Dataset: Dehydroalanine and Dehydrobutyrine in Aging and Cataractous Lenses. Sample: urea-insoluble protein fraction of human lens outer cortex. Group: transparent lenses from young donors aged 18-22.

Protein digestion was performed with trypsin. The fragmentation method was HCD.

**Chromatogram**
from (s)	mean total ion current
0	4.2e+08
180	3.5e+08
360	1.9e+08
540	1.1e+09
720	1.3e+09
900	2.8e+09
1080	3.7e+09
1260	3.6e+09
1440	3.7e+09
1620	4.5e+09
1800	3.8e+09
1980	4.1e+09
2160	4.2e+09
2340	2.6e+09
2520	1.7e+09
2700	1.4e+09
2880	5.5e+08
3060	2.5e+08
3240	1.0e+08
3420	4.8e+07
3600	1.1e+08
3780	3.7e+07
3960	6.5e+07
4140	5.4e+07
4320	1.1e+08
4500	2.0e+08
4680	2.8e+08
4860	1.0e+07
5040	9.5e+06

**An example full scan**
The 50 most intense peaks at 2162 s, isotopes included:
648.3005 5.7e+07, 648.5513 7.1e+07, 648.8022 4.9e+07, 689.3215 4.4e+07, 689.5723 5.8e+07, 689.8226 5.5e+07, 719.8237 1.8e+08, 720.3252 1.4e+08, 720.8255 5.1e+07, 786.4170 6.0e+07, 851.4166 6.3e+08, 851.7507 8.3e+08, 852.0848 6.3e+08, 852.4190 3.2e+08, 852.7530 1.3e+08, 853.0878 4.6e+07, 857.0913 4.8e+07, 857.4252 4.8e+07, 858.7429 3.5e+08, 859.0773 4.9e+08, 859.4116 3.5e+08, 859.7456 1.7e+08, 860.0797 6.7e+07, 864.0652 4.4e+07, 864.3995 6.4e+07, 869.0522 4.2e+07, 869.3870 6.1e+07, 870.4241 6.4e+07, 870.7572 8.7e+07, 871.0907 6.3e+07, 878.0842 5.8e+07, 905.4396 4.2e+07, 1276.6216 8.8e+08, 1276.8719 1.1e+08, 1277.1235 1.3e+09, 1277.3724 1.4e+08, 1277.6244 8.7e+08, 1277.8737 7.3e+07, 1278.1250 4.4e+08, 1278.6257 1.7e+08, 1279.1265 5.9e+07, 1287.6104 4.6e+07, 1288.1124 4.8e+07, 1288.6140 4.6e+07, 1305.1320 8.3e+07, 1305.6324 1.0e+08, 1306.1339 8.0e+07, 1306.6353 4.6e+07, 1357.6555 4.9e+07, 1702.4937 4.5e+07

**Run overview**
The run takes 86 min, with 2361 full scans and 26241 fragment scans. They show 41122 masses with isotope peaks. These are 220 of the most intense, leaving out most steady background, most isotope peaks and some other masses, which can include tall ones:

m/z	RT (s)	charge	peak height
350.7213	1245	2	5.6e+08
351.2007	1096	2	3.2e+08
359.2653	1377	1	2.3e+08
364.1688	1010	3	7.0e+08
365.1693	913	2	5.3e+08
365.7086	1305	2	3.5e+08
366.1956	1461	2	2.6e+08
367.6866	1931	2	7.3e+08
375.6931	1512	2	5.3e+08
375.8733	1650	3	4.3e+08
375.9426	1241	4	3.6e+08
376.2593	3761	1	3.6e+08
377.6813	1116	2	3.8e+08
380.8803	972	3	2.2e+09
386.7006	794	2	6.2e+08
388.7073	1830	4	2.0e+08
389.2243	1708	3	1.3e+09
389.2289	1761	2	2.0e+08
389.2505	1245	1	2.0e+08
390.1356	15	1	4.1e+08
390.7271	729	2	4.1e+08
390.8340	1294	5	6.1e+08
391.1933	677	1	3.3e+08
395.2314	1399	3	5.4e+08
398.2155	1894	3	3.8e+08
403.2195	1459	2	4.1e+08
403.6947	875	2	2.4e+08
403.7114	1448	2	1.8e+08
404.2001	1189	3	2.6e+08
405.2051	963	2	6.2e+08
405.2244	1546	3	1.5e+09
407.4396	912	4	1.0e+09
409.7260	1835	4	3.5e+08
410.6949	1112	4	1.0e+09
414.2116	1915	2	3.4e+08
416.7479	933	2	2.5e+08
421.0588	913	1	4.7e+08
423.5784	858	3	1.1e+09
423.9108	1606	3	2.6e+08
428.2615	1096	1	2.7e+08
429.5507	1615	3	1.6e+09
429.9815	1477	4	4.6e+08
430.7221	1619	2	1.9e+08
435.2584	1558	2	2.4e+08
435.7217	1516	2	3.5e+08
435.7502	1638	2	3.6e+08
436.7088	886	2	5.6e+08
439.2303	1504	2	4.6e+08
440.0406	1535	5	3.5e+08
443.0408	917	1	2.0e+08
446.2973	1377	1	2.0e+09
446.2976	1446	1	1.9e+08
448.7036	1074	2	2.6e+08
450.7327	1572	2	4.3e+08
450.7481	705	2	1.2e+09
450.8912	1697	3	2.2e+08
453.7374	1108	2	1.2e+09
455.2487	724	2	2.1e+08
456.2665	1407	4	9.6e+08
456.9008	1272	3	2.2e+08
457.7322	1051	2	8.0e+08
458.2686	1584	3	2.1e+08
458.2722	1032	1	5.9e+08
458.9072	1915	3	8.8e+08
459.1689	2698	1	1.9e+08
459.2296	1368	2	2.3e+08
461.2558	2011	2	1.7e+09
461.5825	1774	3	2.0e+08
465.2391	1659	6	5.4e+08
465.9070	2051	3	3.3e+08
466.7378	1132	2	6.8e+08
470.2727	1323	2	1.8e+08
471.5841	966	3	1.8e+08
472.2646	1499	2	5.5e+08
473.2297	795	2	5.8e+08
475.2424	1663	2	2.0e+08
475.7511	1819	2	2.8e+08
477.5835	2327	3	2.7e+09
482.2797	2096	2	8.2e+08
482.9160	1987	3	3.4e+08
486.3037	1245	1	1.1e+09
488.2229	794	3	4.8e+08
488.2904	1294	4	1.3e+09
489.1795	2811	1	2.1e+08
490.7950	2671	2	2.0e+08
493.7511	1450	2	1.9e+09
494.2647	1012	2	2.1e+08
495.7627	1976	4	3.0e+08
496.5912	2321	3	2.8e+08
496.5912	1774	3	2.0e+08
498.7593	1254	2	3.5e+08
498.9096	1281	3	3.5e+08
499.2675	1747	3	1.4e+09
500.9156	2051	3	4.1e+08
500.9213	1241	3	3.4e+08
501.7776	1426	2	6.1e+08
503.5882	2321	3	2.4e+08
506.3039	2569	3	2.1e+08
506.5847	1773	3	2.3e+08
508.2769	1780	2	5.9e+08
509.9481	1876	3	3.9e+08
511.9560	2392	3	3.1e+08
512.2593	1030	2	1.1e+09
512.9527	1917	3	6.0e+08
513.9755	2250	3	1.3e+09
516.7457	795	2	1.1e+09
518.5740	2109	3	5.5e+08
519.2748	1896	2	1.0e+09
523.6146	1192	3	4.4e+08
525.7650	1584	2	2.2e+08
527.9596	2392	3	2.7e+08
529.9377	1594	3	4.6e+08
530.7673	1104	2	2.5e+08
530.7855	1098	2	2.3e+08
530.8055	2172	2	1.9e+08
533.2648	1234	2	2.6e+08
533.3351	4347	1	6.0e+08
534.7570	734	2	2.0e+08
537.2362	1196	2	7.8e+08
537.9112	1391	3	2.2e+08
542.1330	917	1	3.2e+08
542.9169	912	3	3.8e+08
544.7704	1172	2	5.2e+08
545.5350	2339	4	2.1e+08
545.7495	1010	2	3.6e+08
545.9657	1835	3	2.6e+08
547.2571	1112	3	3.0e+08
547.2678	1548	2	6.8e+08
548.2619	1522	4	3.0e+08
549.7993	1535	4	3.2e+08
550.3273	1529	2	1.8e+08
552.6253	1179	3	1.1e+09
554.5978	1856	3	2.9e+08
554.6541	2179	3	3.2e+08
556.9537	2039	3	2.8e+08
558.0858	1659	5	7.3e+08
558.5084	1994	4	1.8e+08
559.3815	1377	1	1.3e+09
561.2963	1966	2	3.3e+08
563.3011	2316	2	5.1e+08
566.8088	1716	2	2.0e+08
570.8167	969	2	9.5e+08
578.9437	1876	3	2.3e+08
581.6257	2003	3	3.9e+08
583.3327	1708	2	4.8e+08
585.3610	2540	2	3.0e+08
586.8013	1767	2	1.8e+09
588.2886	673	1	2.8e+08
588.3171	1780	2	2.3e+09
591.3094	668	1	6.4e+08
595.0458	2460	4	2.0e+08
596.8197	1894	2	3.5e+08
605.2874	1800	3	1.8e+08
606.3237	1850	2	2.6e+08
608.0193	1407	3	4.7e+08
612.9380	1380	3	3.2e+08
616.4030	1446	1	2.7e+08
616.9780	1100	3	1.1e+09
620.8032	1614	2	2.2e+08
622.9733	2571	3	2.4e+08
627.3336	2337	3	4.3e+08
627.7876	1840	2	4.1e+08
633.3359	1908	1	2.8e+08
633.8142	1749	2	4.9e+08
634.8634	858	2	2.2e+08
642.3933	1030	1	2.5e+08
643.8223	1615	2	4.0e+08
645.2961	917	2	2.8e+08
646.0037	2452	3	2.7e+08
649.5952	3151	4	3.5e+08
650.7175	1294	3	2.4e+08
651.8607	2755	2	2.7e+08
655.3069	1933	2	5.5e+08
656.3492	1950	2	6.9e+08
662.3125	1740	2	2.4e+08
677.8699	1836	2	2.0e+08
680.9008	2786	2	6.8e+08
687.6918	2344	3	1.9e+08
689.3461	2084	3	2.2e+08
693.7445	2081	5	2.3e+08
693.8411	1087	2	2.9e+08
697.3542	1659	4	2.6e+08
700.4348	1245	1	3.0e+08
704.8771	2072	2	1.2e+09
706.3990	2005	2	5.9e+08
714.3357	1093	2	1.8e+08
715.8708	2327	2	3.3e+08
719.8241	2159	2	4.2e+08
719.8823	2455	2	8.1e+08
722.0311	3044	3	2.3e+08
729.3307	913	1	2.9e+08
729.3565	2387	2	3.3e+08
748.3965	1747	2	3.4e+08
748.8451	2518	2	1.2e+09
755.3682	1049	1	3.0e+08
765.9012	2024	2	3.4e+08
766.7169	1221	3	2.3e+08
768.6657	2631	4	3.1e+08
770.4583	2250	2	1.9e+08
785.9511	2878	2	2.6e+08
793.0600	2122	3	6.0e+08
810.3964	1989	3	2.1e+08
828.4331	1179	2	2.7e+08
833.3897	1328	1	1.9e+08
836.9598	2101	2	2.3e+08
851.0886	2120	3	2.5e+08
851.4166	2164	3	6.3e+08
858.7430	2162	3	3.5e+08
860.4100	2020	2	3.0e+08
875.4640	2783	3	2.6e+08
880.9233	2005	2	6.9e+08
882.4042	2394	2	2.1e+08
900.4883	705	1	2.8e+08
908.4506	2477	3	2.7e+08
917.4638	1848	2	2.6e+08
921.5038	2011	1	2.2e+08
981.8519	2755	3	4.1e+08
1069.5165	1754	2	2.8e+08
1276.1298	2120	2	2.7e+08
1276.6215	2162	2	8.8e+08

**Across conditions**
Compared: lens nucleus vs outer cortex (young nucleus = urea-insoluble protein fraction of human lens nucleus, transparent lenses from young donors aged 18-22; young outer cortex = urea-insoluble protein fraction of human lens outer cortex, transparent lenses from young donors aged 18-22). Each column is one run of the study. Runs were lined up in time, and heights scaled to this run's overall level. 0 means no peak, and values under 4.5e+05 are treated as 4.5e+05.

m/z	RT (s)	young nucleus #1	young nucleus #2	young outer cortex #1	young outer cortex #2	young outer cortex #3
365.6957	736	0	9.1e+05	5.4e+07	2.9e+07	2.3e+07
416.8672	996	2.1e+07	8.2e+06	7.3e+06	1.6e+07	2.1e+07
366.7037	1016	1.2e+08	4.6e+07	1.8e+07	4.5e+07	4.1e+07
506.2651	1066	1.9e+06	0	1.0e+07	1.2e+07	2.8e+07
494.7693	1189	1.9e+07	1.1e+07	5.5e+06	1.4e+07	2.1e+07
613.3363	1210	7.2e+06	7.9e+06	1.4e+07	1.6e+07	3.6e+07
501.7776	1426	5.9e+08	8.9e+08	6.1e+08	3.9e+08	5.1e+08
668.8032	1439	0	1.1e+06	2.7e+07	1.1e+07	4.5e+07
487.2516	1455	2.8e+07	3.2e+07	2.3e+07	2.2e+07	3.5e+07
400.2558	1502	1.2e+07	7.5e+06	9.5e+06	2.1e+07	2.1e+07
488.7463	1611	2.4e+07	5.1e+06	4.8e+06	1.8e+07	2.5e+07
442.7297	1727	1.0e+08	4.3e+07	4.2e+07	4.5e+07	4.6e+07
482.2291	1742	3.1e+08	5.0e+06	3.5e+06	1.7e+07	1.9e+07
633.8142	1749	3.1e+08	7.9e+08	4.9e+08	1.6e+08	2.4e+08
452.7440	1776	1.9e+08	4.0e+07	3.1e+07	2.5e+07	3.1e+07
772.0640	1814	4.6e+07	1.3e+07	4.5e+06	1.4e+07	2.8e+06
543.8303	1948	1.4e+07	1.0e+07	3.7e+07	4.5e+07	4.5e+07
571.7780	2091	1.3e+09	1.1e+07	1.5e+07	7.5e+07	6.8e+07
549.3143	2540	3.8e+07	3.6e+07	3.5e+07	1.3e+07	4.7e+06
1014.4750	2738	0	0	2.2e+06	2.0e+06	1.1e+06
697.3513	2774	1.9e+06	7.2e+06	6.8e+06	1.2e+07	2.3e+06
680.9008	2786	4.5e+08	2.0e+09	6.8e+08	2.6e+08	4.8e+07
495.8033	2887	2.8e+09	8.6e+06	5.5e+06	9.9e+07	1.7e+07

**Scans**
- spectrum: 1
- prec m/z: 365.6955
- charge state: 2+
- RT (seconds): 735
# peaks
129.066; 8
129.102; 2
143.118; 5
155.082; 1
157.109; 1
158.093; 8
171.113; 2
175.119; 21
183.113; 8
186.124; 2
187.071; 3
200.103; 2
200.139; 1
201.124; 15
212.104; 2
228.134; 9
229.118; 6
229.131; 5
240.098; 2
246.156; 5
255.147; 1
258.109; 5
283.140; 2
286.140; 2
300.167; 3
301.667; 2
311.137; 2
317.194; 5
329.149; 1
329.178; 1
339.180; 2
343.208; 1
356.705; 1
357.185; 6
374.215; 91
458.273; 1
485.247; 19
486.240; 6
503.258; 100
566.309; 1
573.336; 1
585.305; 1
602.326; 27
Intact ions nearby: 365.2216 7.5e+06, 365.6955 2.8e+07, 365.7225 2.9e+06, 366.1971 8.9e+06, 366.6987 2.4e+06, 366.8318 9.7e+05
Sequences that fit:
1) GAVEGAAR [0.99]
Annotation:
* 175.119 = y1
* 246.156 = y2
* 317.194 = y3
* 374.215 = y4
* 503.258 = y5
* 602.326 = y6
* 301.667 = y6^2
* 129.066 = b2
* 228.134 = b3
* 157.109 = y1-H2O
* 158.093 = y1-NH3
* 229.131 = y2-NH3
* 300.167 = y3-NH3
* 485.247 = y5-H2O
* 585.305 = y6-NH3
* 200.139 = a3
* 357.185 = precursor-NH3^2
* 143.118 = AV-CO internal
* 171.113 = AV internal
* 187.071 = EG internal
* 200.103 = GAA internal
* 201.124 = VE-CO internal
* 229.118 = VE internal
* 240.098 = EGA-H2O internal
* 258.109 = EGA internal
* 286.140 = VEG internal

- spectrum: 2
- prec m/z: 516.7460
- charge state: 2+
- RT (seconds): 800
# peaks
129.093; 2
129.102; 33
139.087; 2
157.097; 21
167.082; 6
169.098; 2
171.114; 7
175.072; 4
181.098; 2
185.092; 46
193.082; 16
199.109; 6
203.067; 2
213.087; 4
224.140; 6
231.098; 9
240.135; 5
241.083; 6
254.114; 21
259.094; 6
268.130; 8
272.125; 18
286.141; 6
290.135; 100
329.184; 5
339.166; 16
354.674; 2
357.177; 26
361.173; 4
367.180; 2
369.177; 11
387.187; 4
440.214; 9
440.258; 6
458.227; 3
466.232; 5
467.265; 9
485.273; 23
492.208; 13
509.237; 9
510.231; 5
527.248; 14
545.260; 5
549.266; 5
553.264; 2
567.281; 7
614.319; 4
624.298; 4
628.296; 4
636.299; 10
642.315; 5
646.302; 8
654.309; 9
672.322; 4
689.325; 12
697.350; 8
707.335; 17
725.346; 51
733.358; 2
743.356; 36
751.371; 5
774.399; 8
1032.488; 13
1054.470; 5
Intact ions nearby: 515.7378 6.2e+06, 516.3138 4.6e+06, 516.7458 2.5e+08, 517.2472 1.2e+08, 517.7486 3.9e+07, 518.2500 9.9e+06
Sequences that fit:
1) EEKPTSAPSS [0.99]
Annotation:
* 193.082 = y2
* 290.135 = y3
* 361.173 = y4
* 646.302 = y7
* 774.399 = y8
* 259.094 = b2
* 387.187 = b3
* 672.322 = b6
* 743.356 = b7
* 175.072 = y2-H2O
* 272.125 = y3-H2O
* 628.296 = y7-H2O
* 241.083 = b2-H2O
* 369.177 = b3-H2O
* 466.232 = b4-H2O
* 567.281 = b5-H2O
* 654.309 = b6-H2O
* 725.346 = b7-H2O
* 231.098 = a2
* 1032.488 = precursor
* 157.097 = PS-CO internal
* 167.082 = PS-H2O internal
* 169.098 = AP internal
* 171.114 = PT-CO internal
* 181.098 = PT-H2O internal
* 185.092 = PS internal
* 199.109 = PT internal
* 268.130 = PTS-H2O internal
* 286.141 = PTS internal
* 357.177 = PTSA internal

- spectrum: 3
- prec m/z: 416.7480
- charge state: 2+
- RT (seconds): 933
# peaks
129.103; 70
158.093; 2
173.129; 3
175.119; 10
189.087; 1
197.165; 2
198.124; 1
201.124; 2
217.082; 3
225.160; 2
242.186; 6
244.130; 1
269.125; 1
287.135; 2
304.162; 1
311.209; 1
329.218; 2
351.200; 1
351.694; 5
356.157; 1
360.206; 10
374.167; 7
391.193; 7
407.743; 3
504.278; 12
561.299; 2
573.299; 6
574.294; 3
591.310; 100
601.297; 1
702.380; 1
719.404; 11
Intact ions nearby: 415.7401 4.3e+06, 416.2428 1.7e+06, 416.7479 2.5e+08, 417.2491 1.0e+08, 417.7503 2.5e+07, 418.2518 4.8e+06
Sequences that fit:
1) LKSISER [0.99]
Annotation:
* 175.119 = y1
* 304.162 = y2
* 391.193 = y3
* 504.278 = y4
* 591.310 = y5
* 719.404 = y6
* 360.206 = y6^2
* 242.186 = b2
* 329.218 = b3
* 158.093 = y1-NH3
* 287.135 = y2-NH3
* 374.167 = y3-NH3
* 244.130 = y4-NH3^2
* 573.299 = y5-H2O
* 702.380 = y6-NH3
* 351.200 = y6-H2O^2
* 351.694 = y6-NH3^2
* 225.160 = b2-NH3
* 311.209 = b3-H2O
* 407.743 = precursor-H2O^2
* 173.129 = SI-CO internal
* 189.087 = SE-CO internal
* 201.124 = SI internal
* 217.082 = SE internal

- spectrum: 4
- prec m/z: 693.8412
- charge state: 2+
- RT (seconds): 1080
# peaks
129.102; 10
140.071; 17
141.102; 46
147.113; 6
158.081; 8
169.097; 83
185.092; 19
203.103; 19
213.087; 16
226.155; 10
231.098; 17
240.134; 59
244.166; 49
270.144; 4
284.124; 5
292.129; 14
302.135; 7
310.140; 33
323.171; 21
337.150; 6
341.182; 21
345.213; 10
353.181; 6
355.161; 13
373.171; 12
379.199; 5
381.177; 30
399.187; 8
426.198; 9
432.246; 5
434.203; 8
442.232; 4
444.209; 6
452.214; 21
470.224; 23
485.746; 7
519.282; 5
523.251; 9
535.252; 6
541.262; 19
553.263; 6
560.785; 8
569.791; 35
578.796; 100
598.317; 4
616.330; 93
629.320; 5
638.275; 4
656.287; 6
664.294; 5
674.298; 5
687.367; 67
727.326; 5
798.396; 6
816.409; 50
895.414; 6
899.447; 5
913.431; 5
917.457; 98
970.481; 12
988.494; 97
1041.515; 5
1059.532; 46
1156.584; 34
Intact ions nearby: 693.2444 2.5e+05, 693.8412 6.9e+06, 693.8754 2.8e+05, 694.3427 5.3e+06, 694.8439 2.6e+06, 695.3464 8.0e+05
Sequences that fit:
1) ETPAATEAPSSTPK [0.99]
Annotation:
* 147.113 = y1
* 244.166 = y2
* 345.213 = y3
* 432.246 = y4
* 519.282 = y5
* 616.330 = y6
* 687.367 = y7
* 816.409 = y8
* 917.457 = y9
* 988.494 = y10
* 1059.532 = y11
* 1156.584 = y12
* 578.796 = y12^2
* 629.320 = y13^2
* 231.098 = b2
* 399.187 = b4
* 470.224 = b5
* 129.102 = y1-H2O
* 226.155 = y2-H2O
* 598.317 = y6-H2O
* 798.396 = y8-H2O
* 899.447 = y9-H2O
* 970.481 = y10-H2O
* 485.746 = y10-H2O^2
* 1041.515 = y11-H2O
* 569.791 = y12-H2O^2
* 213.087 = b2-H2O
* 310.140 = b3-H2O
* 381.177 = b4-H2O
* 452.214 = b5-H2O
* 553.263 = b6-H2O
* 203.103 = a2
* 442.232 = a5
* 141.102 = PA-CO internal
* 169.097 = PA internal
* 185.092 = PS internal
* 240.134 = PAA internal
* 270.144 = TPA internal
* 284.124 = ATE-H2O internal
* 302.135 = ATE internal
* 341.182 = TPAA internal
* 373.171 = AATE internal
* 541.262 = PAATEA internal

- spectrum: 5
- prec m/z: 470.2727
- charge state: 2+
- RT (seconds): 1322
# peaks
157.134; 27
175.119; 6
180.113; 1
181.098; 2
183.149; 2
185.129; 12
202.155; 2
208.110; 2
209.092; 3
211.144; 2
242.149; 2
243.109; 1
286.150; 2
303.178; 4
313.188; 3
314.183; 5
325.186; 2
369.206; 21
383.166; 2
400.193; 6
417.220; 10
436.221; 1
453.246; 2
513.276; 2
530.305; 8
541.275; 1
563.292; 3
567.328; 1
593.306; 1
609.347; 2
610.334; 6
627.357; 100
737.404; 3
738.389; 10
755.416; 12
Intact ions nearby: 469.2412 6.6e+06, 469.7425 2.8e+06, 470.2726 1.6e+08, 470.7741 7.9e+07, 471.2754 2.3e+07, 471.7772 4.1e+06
Sequences that fit:
1) ALQPLNQR [0.99]
Annotation:
* 175.119 = y1
* 303.178 = y2
* 417.220 = y3
* 530.305 = y4
* 627.357 = y5
* 314.183 = y5^2
* 755.416 = y6
* 185.129 = b2
* 313.188 = b3
* 286.150 = y2-NH3
* 400.193 = y3-NH3
* 513.276 = y4-NH3
* 610.334 = y5-NH3
* 738.389 = y6-NH3
* 157.134 = a2
* 183.149 = PL-CO internal
* 211.144 = PL internal
* 242.149 = LQ internal
* 243.109 = NQ internal
* 325.186 = PLN internal
* 453.246 = QPLN internal

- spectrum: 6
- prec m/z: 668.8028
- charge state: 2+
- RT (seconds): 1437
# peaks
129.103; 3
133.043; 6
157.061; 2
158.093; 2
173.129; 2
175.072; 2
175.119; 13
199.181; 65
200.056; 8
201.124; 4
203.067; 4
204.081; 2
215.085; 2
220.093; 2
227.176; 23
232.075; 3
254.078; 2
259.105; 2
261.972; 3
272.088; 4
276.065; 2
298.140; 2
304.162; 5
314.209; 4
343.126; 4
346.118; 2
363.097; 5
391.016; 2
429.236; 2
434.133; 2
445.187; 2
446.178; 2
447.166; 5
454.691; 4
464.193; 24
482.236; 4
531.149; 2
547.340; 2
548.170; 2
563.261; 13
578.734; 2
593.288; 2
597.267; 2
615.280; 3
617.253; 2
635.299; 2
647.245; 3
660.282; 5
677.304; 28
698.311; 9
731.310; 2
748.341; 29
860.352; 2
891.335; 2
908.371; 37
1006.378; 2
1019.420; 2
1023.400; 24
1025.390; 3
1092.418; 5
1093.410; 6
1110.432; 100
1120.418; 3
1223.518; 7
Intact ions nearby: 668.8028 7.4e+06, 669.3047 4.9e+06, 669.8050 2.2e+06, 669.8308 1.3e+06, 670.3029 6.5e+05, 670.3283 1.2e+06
Sequences that fit:
1) LLSDC[Carbamidomethyl]ANVC[Carbamidomethyl]ER [0.99]
Annotation:
* 175.119 = y1
* 304.162 = y2
* 464.193 = y3
* 563.261 = y4
* 677.304 = y5
* 748.341 = y6
* 908.371 = y7
* 454.691 = y7^2
* 1023.400 = y8
* 1110.432 = y9
* 1223.518 = y10
* 227.176 = b2
* 314.209 = b3
* 429.236 = b4
* 158.093 = y1-NH3
* 446.178 = y3-H2O
* 447.166 = y3-NH3
* 731.310 = y6-NH3
* 1006.378 = y8-NH3
* 1092.418 = y9-H2O
* 1093.410 = y9-NH3
* 199.181 = a2
* 173.129 = LS-CO internal
* 175.072 = SD-CO internal
* 201.124 = LS internal
* 203.067 = SD internal
* 204.081 = C[Carbamidomethyl]A-CO internal
* 232.075 = C[Carbamidomethyl]A internal
* 276.065 = DC[Carbamidomethyl] internal
* 346.118 = C[Carbamidomethyl]AN internal
* 363.097 = SDC[Carbamidomethyl] internal
* 434.133 = SDC[Carbamidomethyl]A internal
* 445.187 = C[Carbamidomethyl]ANV internal
* 133.043 = imm(C(cam))

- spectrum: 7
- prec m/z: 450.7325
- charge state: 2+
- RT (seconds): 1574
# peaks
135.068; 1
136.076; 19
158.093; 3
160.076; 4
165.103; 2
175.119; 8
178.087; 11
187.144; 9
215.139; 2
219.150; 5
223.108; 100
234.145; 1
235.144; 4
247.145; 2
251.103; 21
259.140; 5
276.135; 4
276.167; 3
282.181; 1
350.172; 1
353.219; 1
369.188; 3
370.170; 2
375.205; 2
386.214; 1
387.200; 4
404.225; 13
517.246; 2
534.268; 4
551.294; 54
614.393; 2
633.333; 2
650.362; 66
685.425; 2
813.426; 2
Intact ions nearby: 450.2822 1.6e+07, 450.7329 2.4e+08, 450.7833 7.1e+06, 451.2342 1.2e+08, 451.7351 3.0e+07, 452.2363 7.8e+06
Sequences that fit:
1) SYVFQTR [0.99]
Annotation:
* 175.119 = y1
* 276.167 = y2
* 404.225 = y3
* 551.294 = y4
* 650.362 = y5
* 813.426 = y6
* 251.103 = b2
* 350.172 = b3
* 158.093 = y1-NH3
* 259.140 = y2-NH3
* 386.214 = y3-H2O
* 387.200 = y3-NH3
* 534.268 = y4-NH3
* 633.333 = y5-NH3
* 223.108 = a2
* 219.150 = VF-CO internal
* 247.145 = VF internal
* 276.135 = FQ internal
* 375.205 = VFQ internal
* 136.076 = imm(Y)

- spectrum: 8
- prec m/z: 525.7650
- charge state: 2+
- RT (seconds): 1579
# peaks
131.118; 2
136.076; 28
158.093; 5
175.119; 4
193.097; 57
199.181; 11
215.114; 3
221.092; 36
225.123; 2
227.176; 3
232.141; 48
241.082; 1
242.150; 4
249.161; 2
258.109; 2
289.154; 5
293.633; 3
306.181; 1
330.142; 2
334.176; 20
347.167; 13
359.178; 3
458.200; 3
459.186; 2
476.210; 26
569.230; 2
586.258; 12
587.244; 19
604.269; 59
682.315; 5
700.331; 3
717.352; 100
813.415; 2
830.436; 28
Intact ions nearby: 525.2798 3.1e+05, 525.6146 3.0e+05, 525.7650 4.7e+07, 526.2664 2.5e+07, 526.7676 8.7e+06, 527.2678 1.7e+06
Sequences that fit:
1) GYILQEDGR [0.99]
Annotation:
* 175.119 = y1
* 232.141 = y2
* 347.167 = y3
* 476.210 = y4
* 604.269 = y5
* 717.352 = y6
* 359.178 = y6^2
* 830.436 = y7
* 221.092 = b2
* 334.176 = b3
* 158.093 = y1-NH3
* 215.114 = y2-NH3
* 330.142 = y3-NH3
* 458.200 = y4-H2O
* 459.186 = y4-NH3
* 586.258 = y5-H2O
* 587.244 = y5-NH3
* 293.633 = y5-H2O^2
* 700.331 = y6-NH3
* 813.415 = y7-NH3
* 193.097 = a2
* 306.181 = a3
* 199.181 = IL-CO internal
* 227.176 = IL internal
* 242.150 = LQ internal
* 258.109 = QE internal
* 136.076 = imm(Y)

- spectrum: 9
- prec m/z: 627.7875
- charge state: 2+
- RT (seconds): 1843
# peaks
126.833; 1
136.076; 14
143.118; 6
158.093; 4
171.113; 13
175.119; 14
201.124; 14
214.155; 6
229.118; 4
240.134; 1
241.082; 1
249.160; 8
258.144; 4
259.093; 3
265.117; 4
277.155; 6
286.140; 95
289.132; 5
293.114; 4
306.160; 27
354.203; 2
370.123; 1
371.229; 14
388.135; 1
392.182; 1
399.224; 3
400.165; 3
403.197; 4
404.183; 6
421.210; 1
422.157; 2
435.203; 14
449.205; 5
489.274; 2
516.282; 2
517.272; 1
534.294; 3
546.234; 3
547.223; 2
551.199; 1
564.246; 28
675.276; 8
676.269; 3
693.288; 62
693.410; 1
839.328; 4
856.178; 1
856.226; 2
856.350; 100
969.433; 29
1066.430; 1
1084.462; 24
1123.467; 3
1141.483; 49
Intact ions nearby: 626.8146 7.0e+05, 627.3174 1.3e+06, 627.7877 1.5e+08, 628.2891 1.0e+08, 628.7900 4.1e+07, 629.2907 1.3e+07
Sequences that fit:
1) LGDLYEEEMR [0.99]
Annotation:
* 175.119 = y1
* 306.160 = y2
* 435.203 = y3
* 564.246 = y4
* 693.288 = y5
* 856.350 = y6
* 969.433 = y7
* 1084.462 = y8
* 1141.483 = y9
* 171.113 = b2
* 286.140 = b3
* 399.224 = b4
* 158.093 = y1-NH3
* 289.132 = y2-NH3
* 546.234 = y4-H2O
* 547.223 = y4-NH3
* 675.276 = y5-H2O
* 839.328 = y6-NH3
* 1123.467 = y9-H2O
* 143.118 = a2
* 258.144 = a3
* 371.229 = a4
* 201.124 = DL-CO internal
* 229.118 = DL internal
* 241.082 = EE-H2O internal
* 249.160 = LY-CO internal
* 259.093 = EE internal
* 265.117 = YE-CO internal
* 277.155 = LY internal
* 293.114 = YE internal
* 370.123 = EEE-H2O internal
* 388.135 = EEE internal
* 392.182 = DLY internal
* 422.157 = YEE internal
* 449.205 = GDLY internal
* 551.199 = YEEE internal
* 136.076 = imm(Y)

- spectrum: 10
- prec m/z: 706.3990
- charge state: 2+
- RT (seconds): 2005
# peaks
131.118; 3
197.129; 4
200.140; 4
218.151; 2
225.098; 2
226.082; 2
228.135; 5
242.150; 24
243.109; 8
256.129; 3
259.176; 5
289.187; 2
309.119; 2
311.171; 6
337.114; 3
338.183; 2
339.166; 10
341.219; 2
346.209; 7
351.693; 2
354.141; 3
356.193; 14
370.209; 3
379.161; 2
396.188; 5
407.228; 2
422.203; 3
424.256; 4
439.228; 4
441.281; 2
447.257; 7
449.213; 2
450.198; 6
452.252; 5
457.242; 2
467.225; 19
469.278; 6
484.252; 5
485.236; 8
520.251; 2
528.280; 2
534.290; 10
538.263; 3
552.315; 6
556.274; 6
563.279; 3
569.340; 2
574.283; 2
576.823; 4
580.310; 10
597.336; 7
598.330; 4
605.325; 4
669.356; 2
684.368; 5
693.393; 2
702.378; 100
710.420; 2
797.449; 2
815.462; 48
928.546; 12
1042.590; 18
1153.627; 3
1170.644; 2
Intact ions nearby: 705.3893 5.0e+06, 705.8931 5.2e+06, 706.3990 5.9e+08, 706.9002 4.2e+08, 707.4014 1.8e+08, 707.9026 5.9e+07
Sequences that fit:
1) GALQNIIPASTGAAK [0.99]
Annotation:
* 218.151 = y2
* 289.187 = y3
* 346.209 = y4
* 447.257 = y5
* 534.290 = y6
* 605.325 = y7
* 702.378 = y8
* 351.693 = y8^2
* 815.462 = y9
* 928.546 = y10
* 1042.590 = y11
* 1170.644 = y12
* 242.150 = b3
* 370.209 = b4
* 484.252 = b5
* 597.336 = b6
* 710.420 = b7
* 200.140 = y2-H2O
* 684.368 = y8-H2O
* 797.449 = y9-H2O
* 1153.627 = y12-NH3
* 576.823 = y12-H2O^2
* 467.225 = b5-NH3
* 580.310 = b6-NH3
* 693.393 = b7-NH3
* 569.340 = a6
* 228.135 = NI internal
* 243.109 = QN internal
* 256.129 = PAS internal
* 341.219 = NII internal
* 356.193 = LQN internal
* 469.278 = LQNI internal
* 485.236 = PASTGA internal

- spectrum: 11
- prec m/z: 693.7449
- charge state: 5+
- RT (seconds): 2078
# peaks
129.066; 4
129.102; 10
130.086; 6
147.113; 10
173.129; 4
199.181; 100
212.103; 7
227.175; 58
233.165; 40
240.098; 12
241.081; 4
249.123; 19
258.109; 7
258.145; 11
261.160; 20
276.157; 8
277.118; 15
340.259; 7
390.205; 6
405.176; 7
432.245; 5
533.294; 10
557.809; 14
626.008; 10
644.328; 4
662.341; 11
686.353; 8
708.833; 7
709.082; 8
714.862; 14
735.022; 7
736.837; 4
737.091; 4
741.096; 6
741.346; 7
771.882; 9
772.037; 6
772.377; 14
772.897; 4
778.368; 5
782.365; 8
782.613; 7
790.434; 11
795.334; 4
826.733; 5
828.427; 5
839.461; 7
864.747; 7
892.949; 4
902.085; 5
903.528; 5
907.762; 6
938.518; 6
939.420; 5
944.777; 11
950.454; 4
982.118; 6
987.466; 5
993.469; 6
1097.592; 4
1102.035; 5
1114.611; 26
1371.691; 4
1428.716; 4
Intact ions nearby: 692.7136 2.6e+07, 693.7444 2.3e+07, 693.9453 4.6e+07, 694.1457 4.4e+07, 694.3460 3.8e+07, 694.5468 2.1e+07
Sequences that fit:
1) IIIFEQENFQGHSHELNGPC[Carbamidomethyl]PNLKETGVEK [0.99]
Annotation:
* 147.113 = y1
* 276.157 = y2
* 432.245 = y4
* 533.294 = y5
* 662.341 = y6
* 790.434 = y7
* 1114.611 = y10
* 557.809 = y10^2
* 1371.691 = y12
* 686.353 = y12^2
* 1428.716 = y13
* 714.862 = y13^2
* 771.882 = y14^2
* 828.427 = y15^2
* 892.949 = y16^2
* 1102.035 = y20^2
* 735.022 = y20^3
* 826.733 = y22^3
* 864.747 = y23^3
* 907.762 = y24^3
* 950.454 = y25^3
* 993.469 = y26^3
* 227.175 = b2
* 340.259 = b3
* 772.377 = b13^2
* 129.102 = y1-H2O
* 130.086 = y1-NH3
* 258.145 = y2-H2O
* 644.328 = y6-H2O
* 1097.592 = y10-NH3
* 199.181 = a2
* 212.103 = PN internal
* 233.165 = IF-CO internal
* 240.098 = EQ-H2O internal
* 249.123 = FE-CO internal
* 258.109 = EQ internal
* 261.160 = IF internal
* 277.118 = FE internal
* 390.205 = IFE internal
* 405.176 = FEQ internal

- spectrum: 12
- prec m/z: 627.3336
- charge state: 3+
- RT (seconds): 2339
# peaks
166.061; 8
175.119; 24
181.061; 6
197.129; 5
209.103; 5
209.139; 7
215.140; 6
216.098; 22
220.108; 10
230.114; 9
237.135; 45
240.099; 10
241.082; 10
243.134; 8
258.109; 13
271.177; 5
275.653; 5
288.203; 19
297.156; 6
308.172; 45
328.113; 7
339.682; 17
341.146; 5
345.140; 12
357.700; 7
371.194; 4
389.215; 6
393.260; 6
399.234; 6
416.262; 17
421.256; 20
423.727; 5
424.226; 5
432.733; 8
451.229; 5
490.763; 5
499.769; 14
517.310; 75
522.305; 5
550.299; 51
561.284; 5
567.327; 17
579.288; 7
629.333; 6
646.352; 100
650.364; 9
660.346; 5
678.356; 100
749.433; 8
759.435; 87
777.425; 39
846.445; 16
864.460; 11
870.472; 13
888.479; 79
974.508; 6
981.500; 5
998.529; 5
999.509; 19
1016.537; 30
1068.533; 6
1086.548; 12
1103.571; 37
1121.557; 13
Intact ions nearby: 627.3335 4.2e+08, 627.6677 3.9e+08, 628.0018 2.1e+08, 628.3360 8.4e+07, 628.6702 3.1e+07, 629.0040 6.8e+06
Sequences that fit:
1) VHALEQVSQELETQLR [0.99]
Annotation:
* 175.119 = y1
* 288.203 = y2
* 416.262 = y3
* 517.310 = y4
* 646.352 = y5
* 759.435 = y6
* 888.479 = y7
* 1016.537 = y8
* 1103.571 = y9
* 237.135 = b2
* 308.172 = b3
* 421.256 = b4
* 550.299 = b5
* 275.653 = b5^2
* 678.356 = b6
* 339.682 = b6^2
* 777.425 = b7
* 389.215 = b7^2
* 864.460 = b8
* 432.733 = b8^2
* 1121.557 = b10
* 561.284 = b10^2
* 271.177 = y2-NH3
* 399.234 = y3-NH3
* 870.472 = y7-H2O
* 998.529 = y8-H2O
* 999.509 = y8-NH3
* 499.769 = y8-H2O^2
* 1086.548 = y9-NH3
* 660.346 = b6-H2O
* 846.445 = b8-H2O
* 423.727 = b8-H2O^2
* 974.508 = b9-H2O
* 209.139 = a2
* 393.260 = a4
* 522.305 = a5
* 650.364 = a6
* 749.433 = a7
* 209.103 = HA internal
* 215.140 = LE-CO internal
* 216.098 = SQ internal
* 230.114 = TQ internal
* 240.099 = EQ-H2O internal
* 243.134 = LE internal
* 258.109 = EQ internal
* 345.140 = SQE internal
* 371.194 = LEQ internal
* 451.229 = HALE internal
* 424.226 = b8-H2O^2 isotope

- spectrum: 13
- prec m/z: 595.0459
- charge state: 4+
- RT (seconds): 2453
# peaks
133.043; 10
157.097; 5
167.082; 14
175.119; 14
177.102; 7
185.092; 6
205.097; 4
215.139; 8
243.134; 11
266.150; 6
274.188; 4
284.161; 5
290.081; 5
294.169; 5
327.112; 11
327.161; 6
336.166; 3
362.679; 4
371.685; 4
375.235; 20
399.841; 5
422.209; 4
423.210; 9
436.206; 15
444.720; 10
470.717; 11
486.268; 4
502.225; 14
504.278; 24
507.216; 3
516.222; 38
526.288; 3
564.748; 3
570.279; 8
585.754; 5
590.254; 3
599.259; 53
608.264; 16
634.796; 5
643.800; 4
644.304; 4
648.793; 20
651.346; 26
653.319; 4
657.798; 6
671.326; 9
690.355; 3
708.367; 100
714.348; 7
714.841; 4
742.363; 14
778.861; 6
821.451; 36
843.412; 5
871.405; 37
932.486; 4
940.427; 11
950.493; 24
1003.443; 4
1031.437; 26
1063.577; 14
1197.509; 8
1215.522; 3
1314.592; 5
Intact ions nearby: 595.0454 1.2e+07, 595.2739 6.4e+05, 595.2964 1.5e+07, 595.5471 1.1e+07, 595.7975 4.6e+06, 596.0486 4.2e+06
Sequences that fit:
1) RHEFTAEC[Carbamidomethyl]PSVLELGFETVR [0.99]
Annotation:
* 175.119 = y1
* 274.188 = y2
* 375.235 = y3
* 504.278 = y4
* 651.346 = y5
* 708.367 = y6
* 821.451 = y7
* 950.493 = y8
* 1063.577 = y9
* 294.169 = b2
* 423.210 = b3
* 570.279 = b4
* 671.326 = b5
* 336.166 = b5^2
* 742.363 = b6
* 371.685 = b6^2
* 871.405 = b7
* 436.206 = b7^2
* 1031.437 = b8
* 516.222 = b8^2
* 564.748 = b9^2
* 1215.522 = b10
* 608.264 = b10^2
* 1314.592 = b11
* 657.798 = b11^2
* 778.861 = b13^2
* 486.268 = y4-H2O
* 690.355 = y6-H2O
* 932.486 = y8-H2O
* 653.319 = b5-H2O
* 327.161 = b5-H2O^2
* 362.679 = b6-H2O^2
* 507.216 = b8-H2O^2
* 1197.509 = b10-H2O
* 599.259 = b10-H2O^2
* 648.793 = b11-H2O^2
* 843.412 = a7
* 1003.443 = a8
* 157.097 = PS-CO internal
* 167.082 = PS-H2O internal
* 177.102 = GF-CO internal
* 185.092 = PS internal
* 205.097 = GF internal
* 215.139 = LE-CO internal
* 243.134 = LE internal
* 266.150 = PSV-H2O internal
* 284.161 = PSV internal
* 290.081 = EC[Carbamidomethyl] internal
* 526.288 = PSVLE internal
* 133.043 = imm(C(cam))

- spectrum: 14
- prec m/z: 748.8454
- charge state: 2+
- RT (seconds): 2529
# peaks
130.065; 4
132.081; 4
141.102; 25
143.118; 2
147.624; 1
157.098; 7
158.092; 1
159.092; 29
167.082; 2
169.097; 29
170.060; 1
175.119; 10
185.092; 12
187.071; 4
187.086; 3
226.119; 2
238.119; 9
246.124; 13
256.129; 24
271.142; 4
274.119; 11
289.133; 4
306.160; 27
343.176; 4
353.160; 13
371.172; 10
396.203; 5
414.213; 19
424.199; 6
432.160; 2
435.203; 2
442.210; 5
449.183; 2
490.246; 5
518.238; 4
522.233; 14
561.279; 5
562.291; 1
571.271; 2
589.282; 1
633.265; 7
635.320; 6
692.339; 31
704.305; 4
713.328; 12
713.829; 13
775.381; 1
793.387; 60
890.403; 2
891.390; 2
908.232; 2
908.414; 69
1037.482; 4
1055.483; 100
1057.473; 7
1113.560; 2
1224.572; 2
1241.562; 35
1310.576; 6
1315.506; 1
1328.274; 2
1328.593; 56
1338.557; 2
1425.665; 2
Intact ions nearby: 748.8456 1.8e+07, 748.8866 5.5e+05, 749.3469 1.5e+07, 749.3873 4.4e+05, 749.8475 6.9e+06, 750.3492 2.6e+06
Sequences that fit:
1) APSWFDTGLSEMR [0.99]
Annotation:
* 175.119 = y1
* 306.160 = y2
* 435.203 = y3
* 522.233 = y4
* 635.320 = y5
* 692.339 = y6
* 793.387 = y7
* 908.414 = y8
* 1055.483 = y9
* 1241.562 = y10
* 1328.593 = y11
* 713.328 = y12^2
* 169.097 = b2
* 256.129 = b3
* 442.210 = b4
* 589.282 = b5
* 704.305 = b6
* 158.092 = y1-NH3
* 289.133 = y2-NH3
* 775.381 = y7-H2O
* 890.403 = y8-H2O
* 891.390 = y8-NH3
* 1037.482 = y9-H2O
* 1310.576 = y11-H2O
* 238.119 = b3-H2O
* 424.199 = b4-H2O
* 571.271 = b5-H2O
* 141.102 = a2
* 414.213 = a4
* 561.279 = a5
* 157.098 = PS-CO internal
* 167.082 = PS-H2O internal
* 185.092 = PS internal
* 246.124 = SW-CO internal
* 274.119 = SW internal
* 353.160 = PSW-H2O internal
* 371.172 = PSW internal
* 449.183 = WFD internal
* 518.238 = PSWF internal
* 633.265 = PSWFD internal
* 159.092 = imm(W)
* 713.829 = y12^2 isotope

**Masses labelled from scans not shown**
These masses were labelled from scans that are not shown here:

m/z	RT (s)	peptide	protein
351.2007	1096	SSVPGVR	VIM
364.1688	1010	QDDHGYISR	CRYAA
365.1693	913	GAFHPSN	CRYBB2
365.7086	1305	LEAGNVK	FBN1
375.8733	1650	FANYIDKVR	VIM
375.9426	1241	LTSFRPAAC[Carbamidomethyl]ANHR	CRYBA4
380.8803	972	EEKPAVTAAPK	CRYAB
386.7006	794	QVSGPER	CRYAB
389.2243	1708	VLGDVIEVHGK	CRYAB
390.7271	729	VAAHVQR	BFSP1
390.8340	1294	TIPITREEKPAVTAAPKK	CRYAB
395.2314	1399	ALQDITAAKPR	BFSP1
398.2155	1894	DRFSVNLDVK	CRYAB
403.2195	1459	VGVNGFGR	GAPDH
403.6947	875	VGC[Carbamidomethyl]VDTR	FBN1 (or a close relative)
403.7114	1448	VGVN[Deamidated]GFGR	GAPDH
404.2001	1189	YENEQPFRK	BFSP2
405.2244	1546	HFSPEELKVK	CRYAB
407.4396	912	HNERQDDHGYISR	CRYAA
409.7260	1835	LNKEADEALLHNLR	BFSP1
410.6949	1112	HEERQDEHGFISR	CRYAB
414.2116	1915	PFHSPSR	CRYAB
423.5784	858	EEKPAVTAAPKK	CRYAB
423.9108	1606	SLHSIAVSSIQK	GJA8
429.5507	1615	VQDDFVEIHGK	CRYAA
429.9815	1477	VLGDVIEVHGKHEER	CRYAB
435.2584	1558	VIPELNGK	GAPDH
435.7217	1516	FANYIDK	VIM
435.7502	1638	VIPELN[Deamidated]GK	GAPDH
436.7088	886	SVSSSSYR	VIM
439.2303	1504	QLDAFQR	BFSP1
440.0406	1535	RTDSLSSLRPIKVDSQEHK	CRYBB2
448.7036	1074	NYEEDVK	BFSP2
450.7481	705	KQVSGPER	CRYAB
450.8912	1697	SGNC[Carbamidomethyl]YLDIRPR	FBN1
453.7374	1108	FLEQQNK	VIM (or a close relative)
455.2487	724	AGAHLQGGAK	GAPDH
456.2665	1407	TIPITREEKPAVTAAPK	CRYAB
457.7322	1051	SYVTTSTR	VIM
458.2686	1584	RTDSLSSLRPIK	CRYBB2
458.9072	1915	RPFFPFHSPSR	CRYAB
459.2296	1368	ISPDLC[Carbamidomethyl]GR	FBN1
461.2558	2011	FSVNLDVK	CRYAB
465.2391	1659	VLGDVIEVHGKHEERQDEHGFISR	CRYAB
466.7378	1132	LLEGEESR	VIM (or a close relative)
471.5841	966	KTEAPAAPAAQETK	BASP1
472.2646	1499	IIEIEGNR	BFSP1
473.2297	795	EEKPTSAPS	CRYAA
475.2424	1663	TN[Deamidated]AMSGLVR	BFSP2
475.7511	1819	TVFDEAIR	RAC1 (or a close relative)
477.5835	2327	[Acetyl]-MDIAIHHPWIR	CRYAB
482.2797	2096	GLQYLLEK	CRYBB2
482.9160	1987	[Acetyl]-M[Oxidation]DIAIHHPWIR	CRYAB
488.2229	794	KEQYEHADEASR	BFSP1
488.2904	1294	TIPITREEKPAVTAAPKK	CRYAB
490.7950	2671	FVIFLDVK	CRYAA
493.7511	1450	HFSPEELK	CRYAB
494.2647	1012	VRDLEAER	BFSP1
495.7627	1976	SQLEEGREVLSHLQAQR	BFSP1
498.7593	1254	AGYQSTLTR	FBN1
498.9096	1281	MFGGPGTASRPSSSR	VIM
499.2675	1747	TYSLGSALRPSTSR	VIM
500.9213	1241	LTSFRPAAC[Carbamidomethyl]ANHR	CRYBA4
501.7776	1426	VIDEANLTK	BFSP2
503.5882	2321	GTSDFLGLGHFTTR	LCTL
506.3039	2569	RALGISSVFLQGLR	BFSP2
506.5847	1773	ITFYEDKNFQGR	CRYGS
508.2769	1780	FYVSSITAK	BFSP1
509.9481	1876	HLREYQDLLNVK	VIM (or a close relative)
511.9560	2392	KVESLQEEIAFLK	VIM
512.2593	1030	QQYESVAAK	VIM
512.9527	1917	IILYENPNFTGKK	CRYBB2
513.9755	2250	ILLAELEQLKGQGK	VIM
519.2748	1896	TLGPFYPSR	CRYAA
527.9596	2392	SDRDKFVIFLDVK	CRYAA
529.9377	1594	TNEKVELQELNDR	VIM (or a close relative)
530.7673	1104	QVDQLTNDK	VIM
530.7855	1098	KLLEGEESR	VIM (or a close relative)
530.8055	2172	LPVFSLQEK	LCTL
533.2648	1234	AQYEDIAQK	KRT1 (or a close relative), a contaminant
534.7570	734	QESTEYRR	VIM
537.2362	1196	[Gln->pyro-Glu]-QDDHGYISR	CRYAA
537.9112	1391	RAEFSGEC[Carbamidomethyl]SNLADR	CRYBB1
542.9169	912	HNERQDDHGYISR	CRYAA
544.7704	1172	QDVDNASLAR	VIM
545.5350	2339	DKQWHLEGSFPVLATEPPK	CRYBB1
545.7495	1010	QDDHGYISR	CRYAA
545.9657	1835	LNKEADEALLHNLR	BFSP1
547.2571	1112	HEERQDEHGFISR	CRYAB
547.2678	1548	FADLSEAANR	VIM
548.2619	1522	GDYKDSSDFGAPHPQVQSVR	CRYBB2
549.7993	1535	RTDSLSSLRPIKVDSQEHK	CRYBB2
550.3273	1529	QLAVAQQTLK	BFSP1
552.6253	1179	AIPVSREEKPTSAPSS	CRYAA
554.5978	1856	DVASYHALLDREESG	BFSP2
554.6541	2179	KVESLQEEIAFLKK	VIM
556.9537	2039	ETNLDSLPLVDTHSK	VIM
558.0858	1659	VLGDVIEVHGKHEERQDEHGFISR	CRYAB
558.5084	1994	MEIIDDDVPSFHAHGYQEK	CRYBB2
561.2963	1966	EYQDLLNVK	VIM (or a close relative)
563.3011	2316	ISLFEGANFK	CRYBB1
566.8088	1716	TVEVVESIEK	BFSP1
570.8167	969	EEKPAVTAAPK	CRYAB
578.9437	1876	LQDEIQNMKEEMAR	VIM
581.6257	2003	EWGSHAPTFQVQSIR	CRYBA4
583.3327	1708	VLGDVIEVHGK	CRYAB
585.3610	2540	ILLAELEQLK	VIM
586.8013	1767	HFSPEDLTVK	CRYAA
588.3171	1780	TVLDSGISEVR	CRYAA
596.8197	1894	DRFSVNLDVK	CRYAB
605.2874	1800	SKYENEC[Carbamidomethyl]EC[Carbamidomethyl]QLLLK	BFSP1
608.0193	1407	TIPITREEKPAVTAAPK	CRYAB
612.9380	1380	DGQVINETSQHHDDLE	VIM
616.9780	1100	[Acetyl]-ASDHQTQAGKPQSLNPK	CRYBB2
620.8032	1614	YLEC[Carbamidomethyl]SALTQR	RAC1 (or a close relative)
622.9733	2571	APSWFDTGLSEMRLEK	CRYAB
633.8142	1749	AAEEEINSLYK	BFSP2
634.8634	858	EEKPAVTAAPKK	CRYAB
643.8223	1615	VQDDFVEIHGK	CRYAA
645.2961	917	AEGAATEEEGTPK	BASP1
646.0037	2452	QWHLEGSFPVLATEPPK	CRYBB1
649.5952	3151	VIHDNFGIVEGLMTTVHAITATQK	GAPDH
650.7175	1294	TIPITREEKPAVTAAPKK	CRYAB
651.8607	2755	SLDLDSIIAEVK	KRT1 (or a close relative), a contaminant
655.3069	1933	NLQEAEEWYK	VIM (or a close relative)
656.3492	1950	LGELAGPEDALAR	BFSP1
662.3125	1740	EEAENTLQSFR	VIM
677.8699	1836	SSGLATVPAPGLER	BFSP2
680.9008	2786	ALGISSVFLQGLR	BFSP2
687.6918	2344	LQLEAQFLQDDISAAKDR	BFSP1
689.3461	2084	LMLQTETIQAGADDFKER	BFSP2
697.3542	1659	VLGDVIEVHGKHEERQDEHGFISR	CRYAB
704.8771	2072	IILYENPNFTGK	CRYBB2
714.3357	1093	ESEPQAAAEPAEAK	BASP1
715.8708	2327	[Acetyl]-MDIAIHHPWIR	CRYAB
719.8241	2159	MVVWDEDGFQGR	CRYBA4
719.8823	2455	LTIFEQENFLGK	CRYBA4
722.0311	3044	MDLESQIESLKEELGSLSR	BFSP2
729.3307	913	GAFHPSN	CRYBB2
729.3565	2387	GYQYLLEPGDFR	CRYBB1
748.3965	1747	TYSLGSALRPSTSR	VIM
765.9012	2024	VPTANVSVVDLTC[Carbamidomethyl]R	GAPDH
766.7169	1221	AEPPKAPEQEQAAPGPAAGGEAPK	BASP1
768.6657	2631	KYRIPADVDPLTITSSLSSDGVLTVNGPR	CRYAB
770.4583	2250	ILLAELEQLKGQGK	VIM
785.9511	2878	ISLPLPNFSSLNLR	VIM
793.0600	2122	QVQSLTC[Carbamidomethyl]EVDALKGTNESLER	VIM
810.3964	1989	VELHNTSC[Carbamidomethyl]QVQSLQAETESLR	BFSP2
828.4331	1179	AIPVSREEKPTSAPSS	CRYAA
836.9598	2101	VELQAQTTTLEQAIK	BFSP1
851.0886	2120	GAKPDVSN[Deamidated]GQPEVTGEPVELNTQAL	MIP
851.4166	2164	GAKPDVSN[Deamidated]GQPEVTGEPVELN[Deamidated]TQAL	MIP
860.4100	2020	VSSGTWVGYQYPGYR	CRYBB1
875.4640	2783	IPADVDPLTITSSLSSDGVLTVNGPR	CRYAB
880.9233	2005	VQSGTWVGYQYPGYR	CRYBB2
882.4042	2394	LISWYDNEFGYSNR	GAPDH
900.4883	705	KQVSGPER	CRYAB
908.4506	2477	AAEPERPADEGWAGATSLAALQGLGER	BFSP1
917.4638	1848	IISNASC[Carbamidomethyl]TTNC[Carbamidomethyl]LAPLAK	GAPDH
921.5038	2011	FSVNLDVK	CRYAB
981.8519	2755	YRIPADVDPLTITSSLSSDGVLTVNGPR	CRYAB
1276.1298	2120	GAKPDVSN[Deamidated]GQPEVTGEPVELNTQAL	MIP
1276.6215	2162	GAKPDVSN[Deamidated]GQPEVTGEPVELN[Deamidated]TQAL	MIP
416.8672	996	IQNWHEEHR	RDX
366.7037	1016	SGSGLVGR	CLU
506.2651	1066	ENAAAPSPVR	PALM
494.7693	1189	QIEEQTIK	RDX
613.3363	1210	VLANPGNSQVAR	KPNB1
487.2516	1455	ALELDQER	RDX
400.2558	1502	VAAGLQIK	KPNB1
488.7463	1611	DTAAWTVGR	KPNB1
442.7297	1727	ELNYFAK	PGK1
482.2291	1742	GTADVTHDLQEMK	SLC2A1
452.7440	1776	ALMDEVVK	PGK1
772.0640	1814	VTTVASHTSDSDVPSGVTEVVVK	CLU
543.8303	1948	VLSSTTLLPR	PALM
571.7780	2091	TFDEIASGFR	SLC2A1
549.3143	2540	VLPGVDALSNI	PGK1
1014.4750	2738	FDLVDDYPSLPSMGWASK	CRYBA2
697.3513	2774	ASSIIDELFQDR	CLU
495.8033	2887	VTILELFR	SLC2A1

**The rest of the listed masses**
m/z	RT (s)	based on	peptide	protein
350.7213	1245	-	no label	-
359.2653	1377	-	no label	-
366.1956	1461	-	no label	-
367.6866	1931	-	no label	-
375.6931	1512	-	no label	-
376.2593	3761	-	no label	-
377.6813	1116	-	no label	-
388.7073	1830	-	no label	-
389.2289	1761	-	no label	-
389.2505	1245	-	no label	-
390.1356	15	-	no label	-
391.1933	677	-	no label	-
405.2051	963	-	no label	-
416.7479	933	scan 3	LKSISER	MIP
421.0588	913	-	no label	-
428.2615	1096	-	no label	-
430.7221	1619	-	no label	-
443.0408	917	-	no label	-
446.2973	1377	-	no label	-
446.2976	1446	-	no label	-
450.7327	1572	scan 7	SYVFQTR	BFSP1
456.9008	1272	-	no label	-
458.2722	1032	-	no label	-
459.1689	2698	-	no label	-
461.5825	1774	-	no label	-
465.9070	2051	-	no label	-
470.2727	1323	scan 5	ALQPLNQR	CA14
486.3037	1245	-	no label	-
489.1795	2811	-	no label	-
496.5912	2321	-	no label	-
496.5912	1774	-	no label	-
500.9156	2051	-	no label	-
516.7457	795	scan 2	EEKPTSAPSS	CRYAA
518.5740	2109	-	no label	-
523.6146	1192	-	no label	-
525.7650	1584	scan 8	GYILQEDGR	FBN1
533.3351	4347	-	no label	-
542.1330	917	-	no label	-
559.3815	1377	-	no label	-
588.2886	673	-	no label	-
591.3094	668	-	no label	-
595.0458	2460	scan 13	RHEFTAEC[Carbamidomethyl]PSVLELGFETVR	CRYBA4
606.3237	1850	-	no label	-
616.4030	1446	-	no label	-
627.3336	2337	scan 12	VHALEQVSQELETQLR	BFSP2
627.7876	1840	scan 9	LGDLYEEEMR	VIM
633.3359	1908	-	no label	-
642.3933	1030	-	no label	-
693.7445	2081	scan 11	IIIFEQENFQGHSHELNGPC[Carbamidomethyl]PNLKETGVEK	CRYBB2
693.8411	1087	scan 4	ETPAATEAPSSTPK	BASP1
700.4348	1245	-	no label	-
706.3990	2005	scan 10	GALQNIIPASTGAAK	GAPDH
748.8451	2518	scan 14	APSWFDTGLSEMR	CRYAB
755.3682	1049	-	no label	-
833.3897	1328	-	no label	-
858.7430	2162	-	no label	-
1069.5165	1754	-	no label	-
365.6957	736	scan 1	GAVEGAAR	PALM
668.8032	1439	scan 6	LLSDC[Carbamidomethyl]ANVC[Carbamidomethyl]ER	CRYBA2

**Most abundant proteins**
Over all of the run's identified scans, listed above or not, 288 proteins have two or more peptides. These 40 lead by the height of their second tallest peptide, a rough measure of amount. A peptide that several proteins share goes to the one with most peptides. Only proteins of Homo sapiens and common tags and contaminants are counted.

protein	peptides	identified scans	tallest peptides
Alpha-crystallin B chain (CRYAB, P02511)	78	1468	2.7e+09 2.2e+09 1.9e+09
Alpha-crystallin A chain (CRYAA, P02489)	41	361	2.3e+09 1.8e+09 1.6e+09
Vimentin (VIM, P08670)	86	474	1.4e+09 1.3e+09 1.2e+09
Beta-crystallin B2 (CRYBB2, P43320)	42	248	1.2e+09 1.1e+09 8.2e+08
Phakinin (BFSP2, Q13515)	65	287	6.8e+08 6.1e+08 4.9e+08
Filensin (BFSP1, Q12934)	79	282	6.9e+08 5.9e+08 5.5e+08
Beta-crystallin B1 (CRYBB1, P53674)	44	201	7.7e+08 5.1e+08 3.3e+08
Beta-crystallin A4 (CRYBA4, P53673)	22	116	8.1e+08 4.2e+08 3.9e+08
Glyceraldehyde-3-phosphate dehydrogenase (GAPDH, P04406)	42	188	5.9e+08 4.1e+08 3.6e+08
Fibrillin-1 (FBN1, P35555)	133	343	3.5e+08 3.5e+08 2.4e+08
Brain acid soluble protein 1 (BASP1, P80723)	34	146	2.9e+08 2.8e+08 2.3e+08
Keratin, type II cytoskeletal 1 (KRT1, P04264), a common contaminant	38	84	2.7e+08 2.6e+08 1.7e+08
Lens fiber major intrinsic protein (MIP, P30301)	7	35	8.8e+08 2.5e+08 1.7e+08
Ras-related C3 botulinum toxin substrate 1 (RAC1, P63000)	12	40	2.8e+08 2.2e+08 1.6e+08
Lactase-like protein (LCTL, Q6UWM7)	35	94	2.4e+08 1.9e+08 1.1e+08
Carbonic anhydrase 14 (CA14, Q9ULX7)	15	48	1.8e+08 1.7e+08 1.1e+08
Elongation factor 1-alpha 1 (EEF1A1, P68104) (or a close relative)	30	92	1.7e+08 1.4e+08 7.9e+07
Limbic system-associated membrane protein (LSAMP, Q13449)	21	67	1.5e+08 1.4e+08 1.2e+08
Actin, cytoplasmic 2 (ACTG1, P63261)	24	53	1.7e+08 1.4e+08 1.1e+08
Beta-crystallin A3 (CRYBA1, P05813)	20	47	2.1e+08 1.4e+08 8.4e+07
Gamma-crystallin S (CRYGS, P22914)	16	54	2.3e+08 1.2e+08 1.2e+08
Ceramide kinase (CERK, Q8TCT0)	21	48	1.4e+08 1.1e+08 5.7e+07
Keratin, type I cytoskeletal 10 (KRT10, P13645), a common contaminant	23	43	1.3e+08 1.1e+08 8.6e+07
Histone H2B type 1-D (H2BC5, P58876)	10	28	1.4e+08 1.1e+08 8.2e+07
Protein 4.1 (EPB41, P11171)	33	60	1.1e+08 8.8e+07 7.3e+07
Keratin, type I cytoskeletal 9 (KRT9, P35527), a common contaminant	28	51	1.0e+08 8.8e+07 7.8e+07
Periaxin (PRX, Q9BXM0)	90	169	9.8e+07 8.7e+07 8.2e+07
Gap junction alpha-8 protein (GJA8, P48165)	20	48	2.6e+08 7.9e+07 6.2e+07
Alpha-enolase (ENO1, P06733)	23	41	8.7e+07 7.6e+07 4.0e+07
Gap junction alpha-3 protein (GJA3, Q9Y6H8)	14	40	1.4e+08 7.2e+07 5.5e+07
Ankyrin-2 (ANK2, Q01484)	68	123	8.4e+07 7.1e+07 7.0e+07
Carbonic anhydrase 4 (CA4, P22748)	16	32	1.1e+08 6.7e+07 5.5e+07
Junctional adhesion molecule C (JAM3, Q9BX67)	7	10	8.2e+07 6.3e+07 1.2e+07
Pyruvate kinase PKM (PKM, P14618)	44	84	1.4e+08 6.1e+07 4.8e+07
Caveolin-1 (CAV1, Q03135)	5	17	7.4e+07 6.1e+07 4.5e+07
Cadherin-2 (CDH2, P19022)	17	38	9.9e+07 6.0e+07 4.3e+07
Phosphoglycerate kinase 1 (PGK1, P00558)	29	54	5.9e+07 5.8e+07 4.6e+07
Fructose-bisphosphate aldolase A (ALDOA, P04075)	28	49	7.8e+07 5.8e+07 5.1e+07
Histone H4 (H4C1, P62805)	8	18	9.3e+07 5.7e+07 4.1e+07
Lens fiber membrane intrinsic protein (LIM2, P55344)	4	10	9.0e+07 5.7e+07 4.9e+07

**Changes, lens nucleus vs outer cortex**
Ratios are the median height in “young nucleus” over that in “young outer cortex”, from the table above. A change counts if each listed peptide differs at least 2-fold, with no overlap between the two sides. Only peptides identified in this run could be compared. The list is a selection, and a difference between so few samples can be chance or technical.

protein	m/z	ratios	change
Solute carrier family 2, facilitated glucose transporter member 1 (SLC2A1, P11166)	571.7780, 495.8033, 482.2291	9.6, 83, 9.3	no clear difference
Phosphoglycerate kinase 1 (PGK1, P00558)	442.7297, 549.3143, 452.7440	1.6, 2.8, 3.7	no clear difference
Phakinin (BFSP2, Q13515)	680.9008, 501.7776, 633.8142	4.7, 1.45, 2.3	no clear difference
Clusterin (CLU, P10909)	366.7037, 697.3513, 772.0640	2.02, 0.669, 6.6	no clear difference
Radixin (RDX, P35241)	487.2516, 416.8672, 494.7693	1.3, 0.91, 1.1	no clear difference
Importin subunit beta-1 (KPNB1, Q14974)	613.3363, 400.2558, 488.7463	0.47, 0.46, 0.81	no clear difference
Beta-crystallin A2 (CRYBA2, P53672)	668.8032, 1014.4750	0.029, under 0.23	down in young nucleus
Paralemmin-1 (PALM, O75781)	365.6957, 543.8303, 506.2651	0.023, 0.27, 0.098	down in young nucleus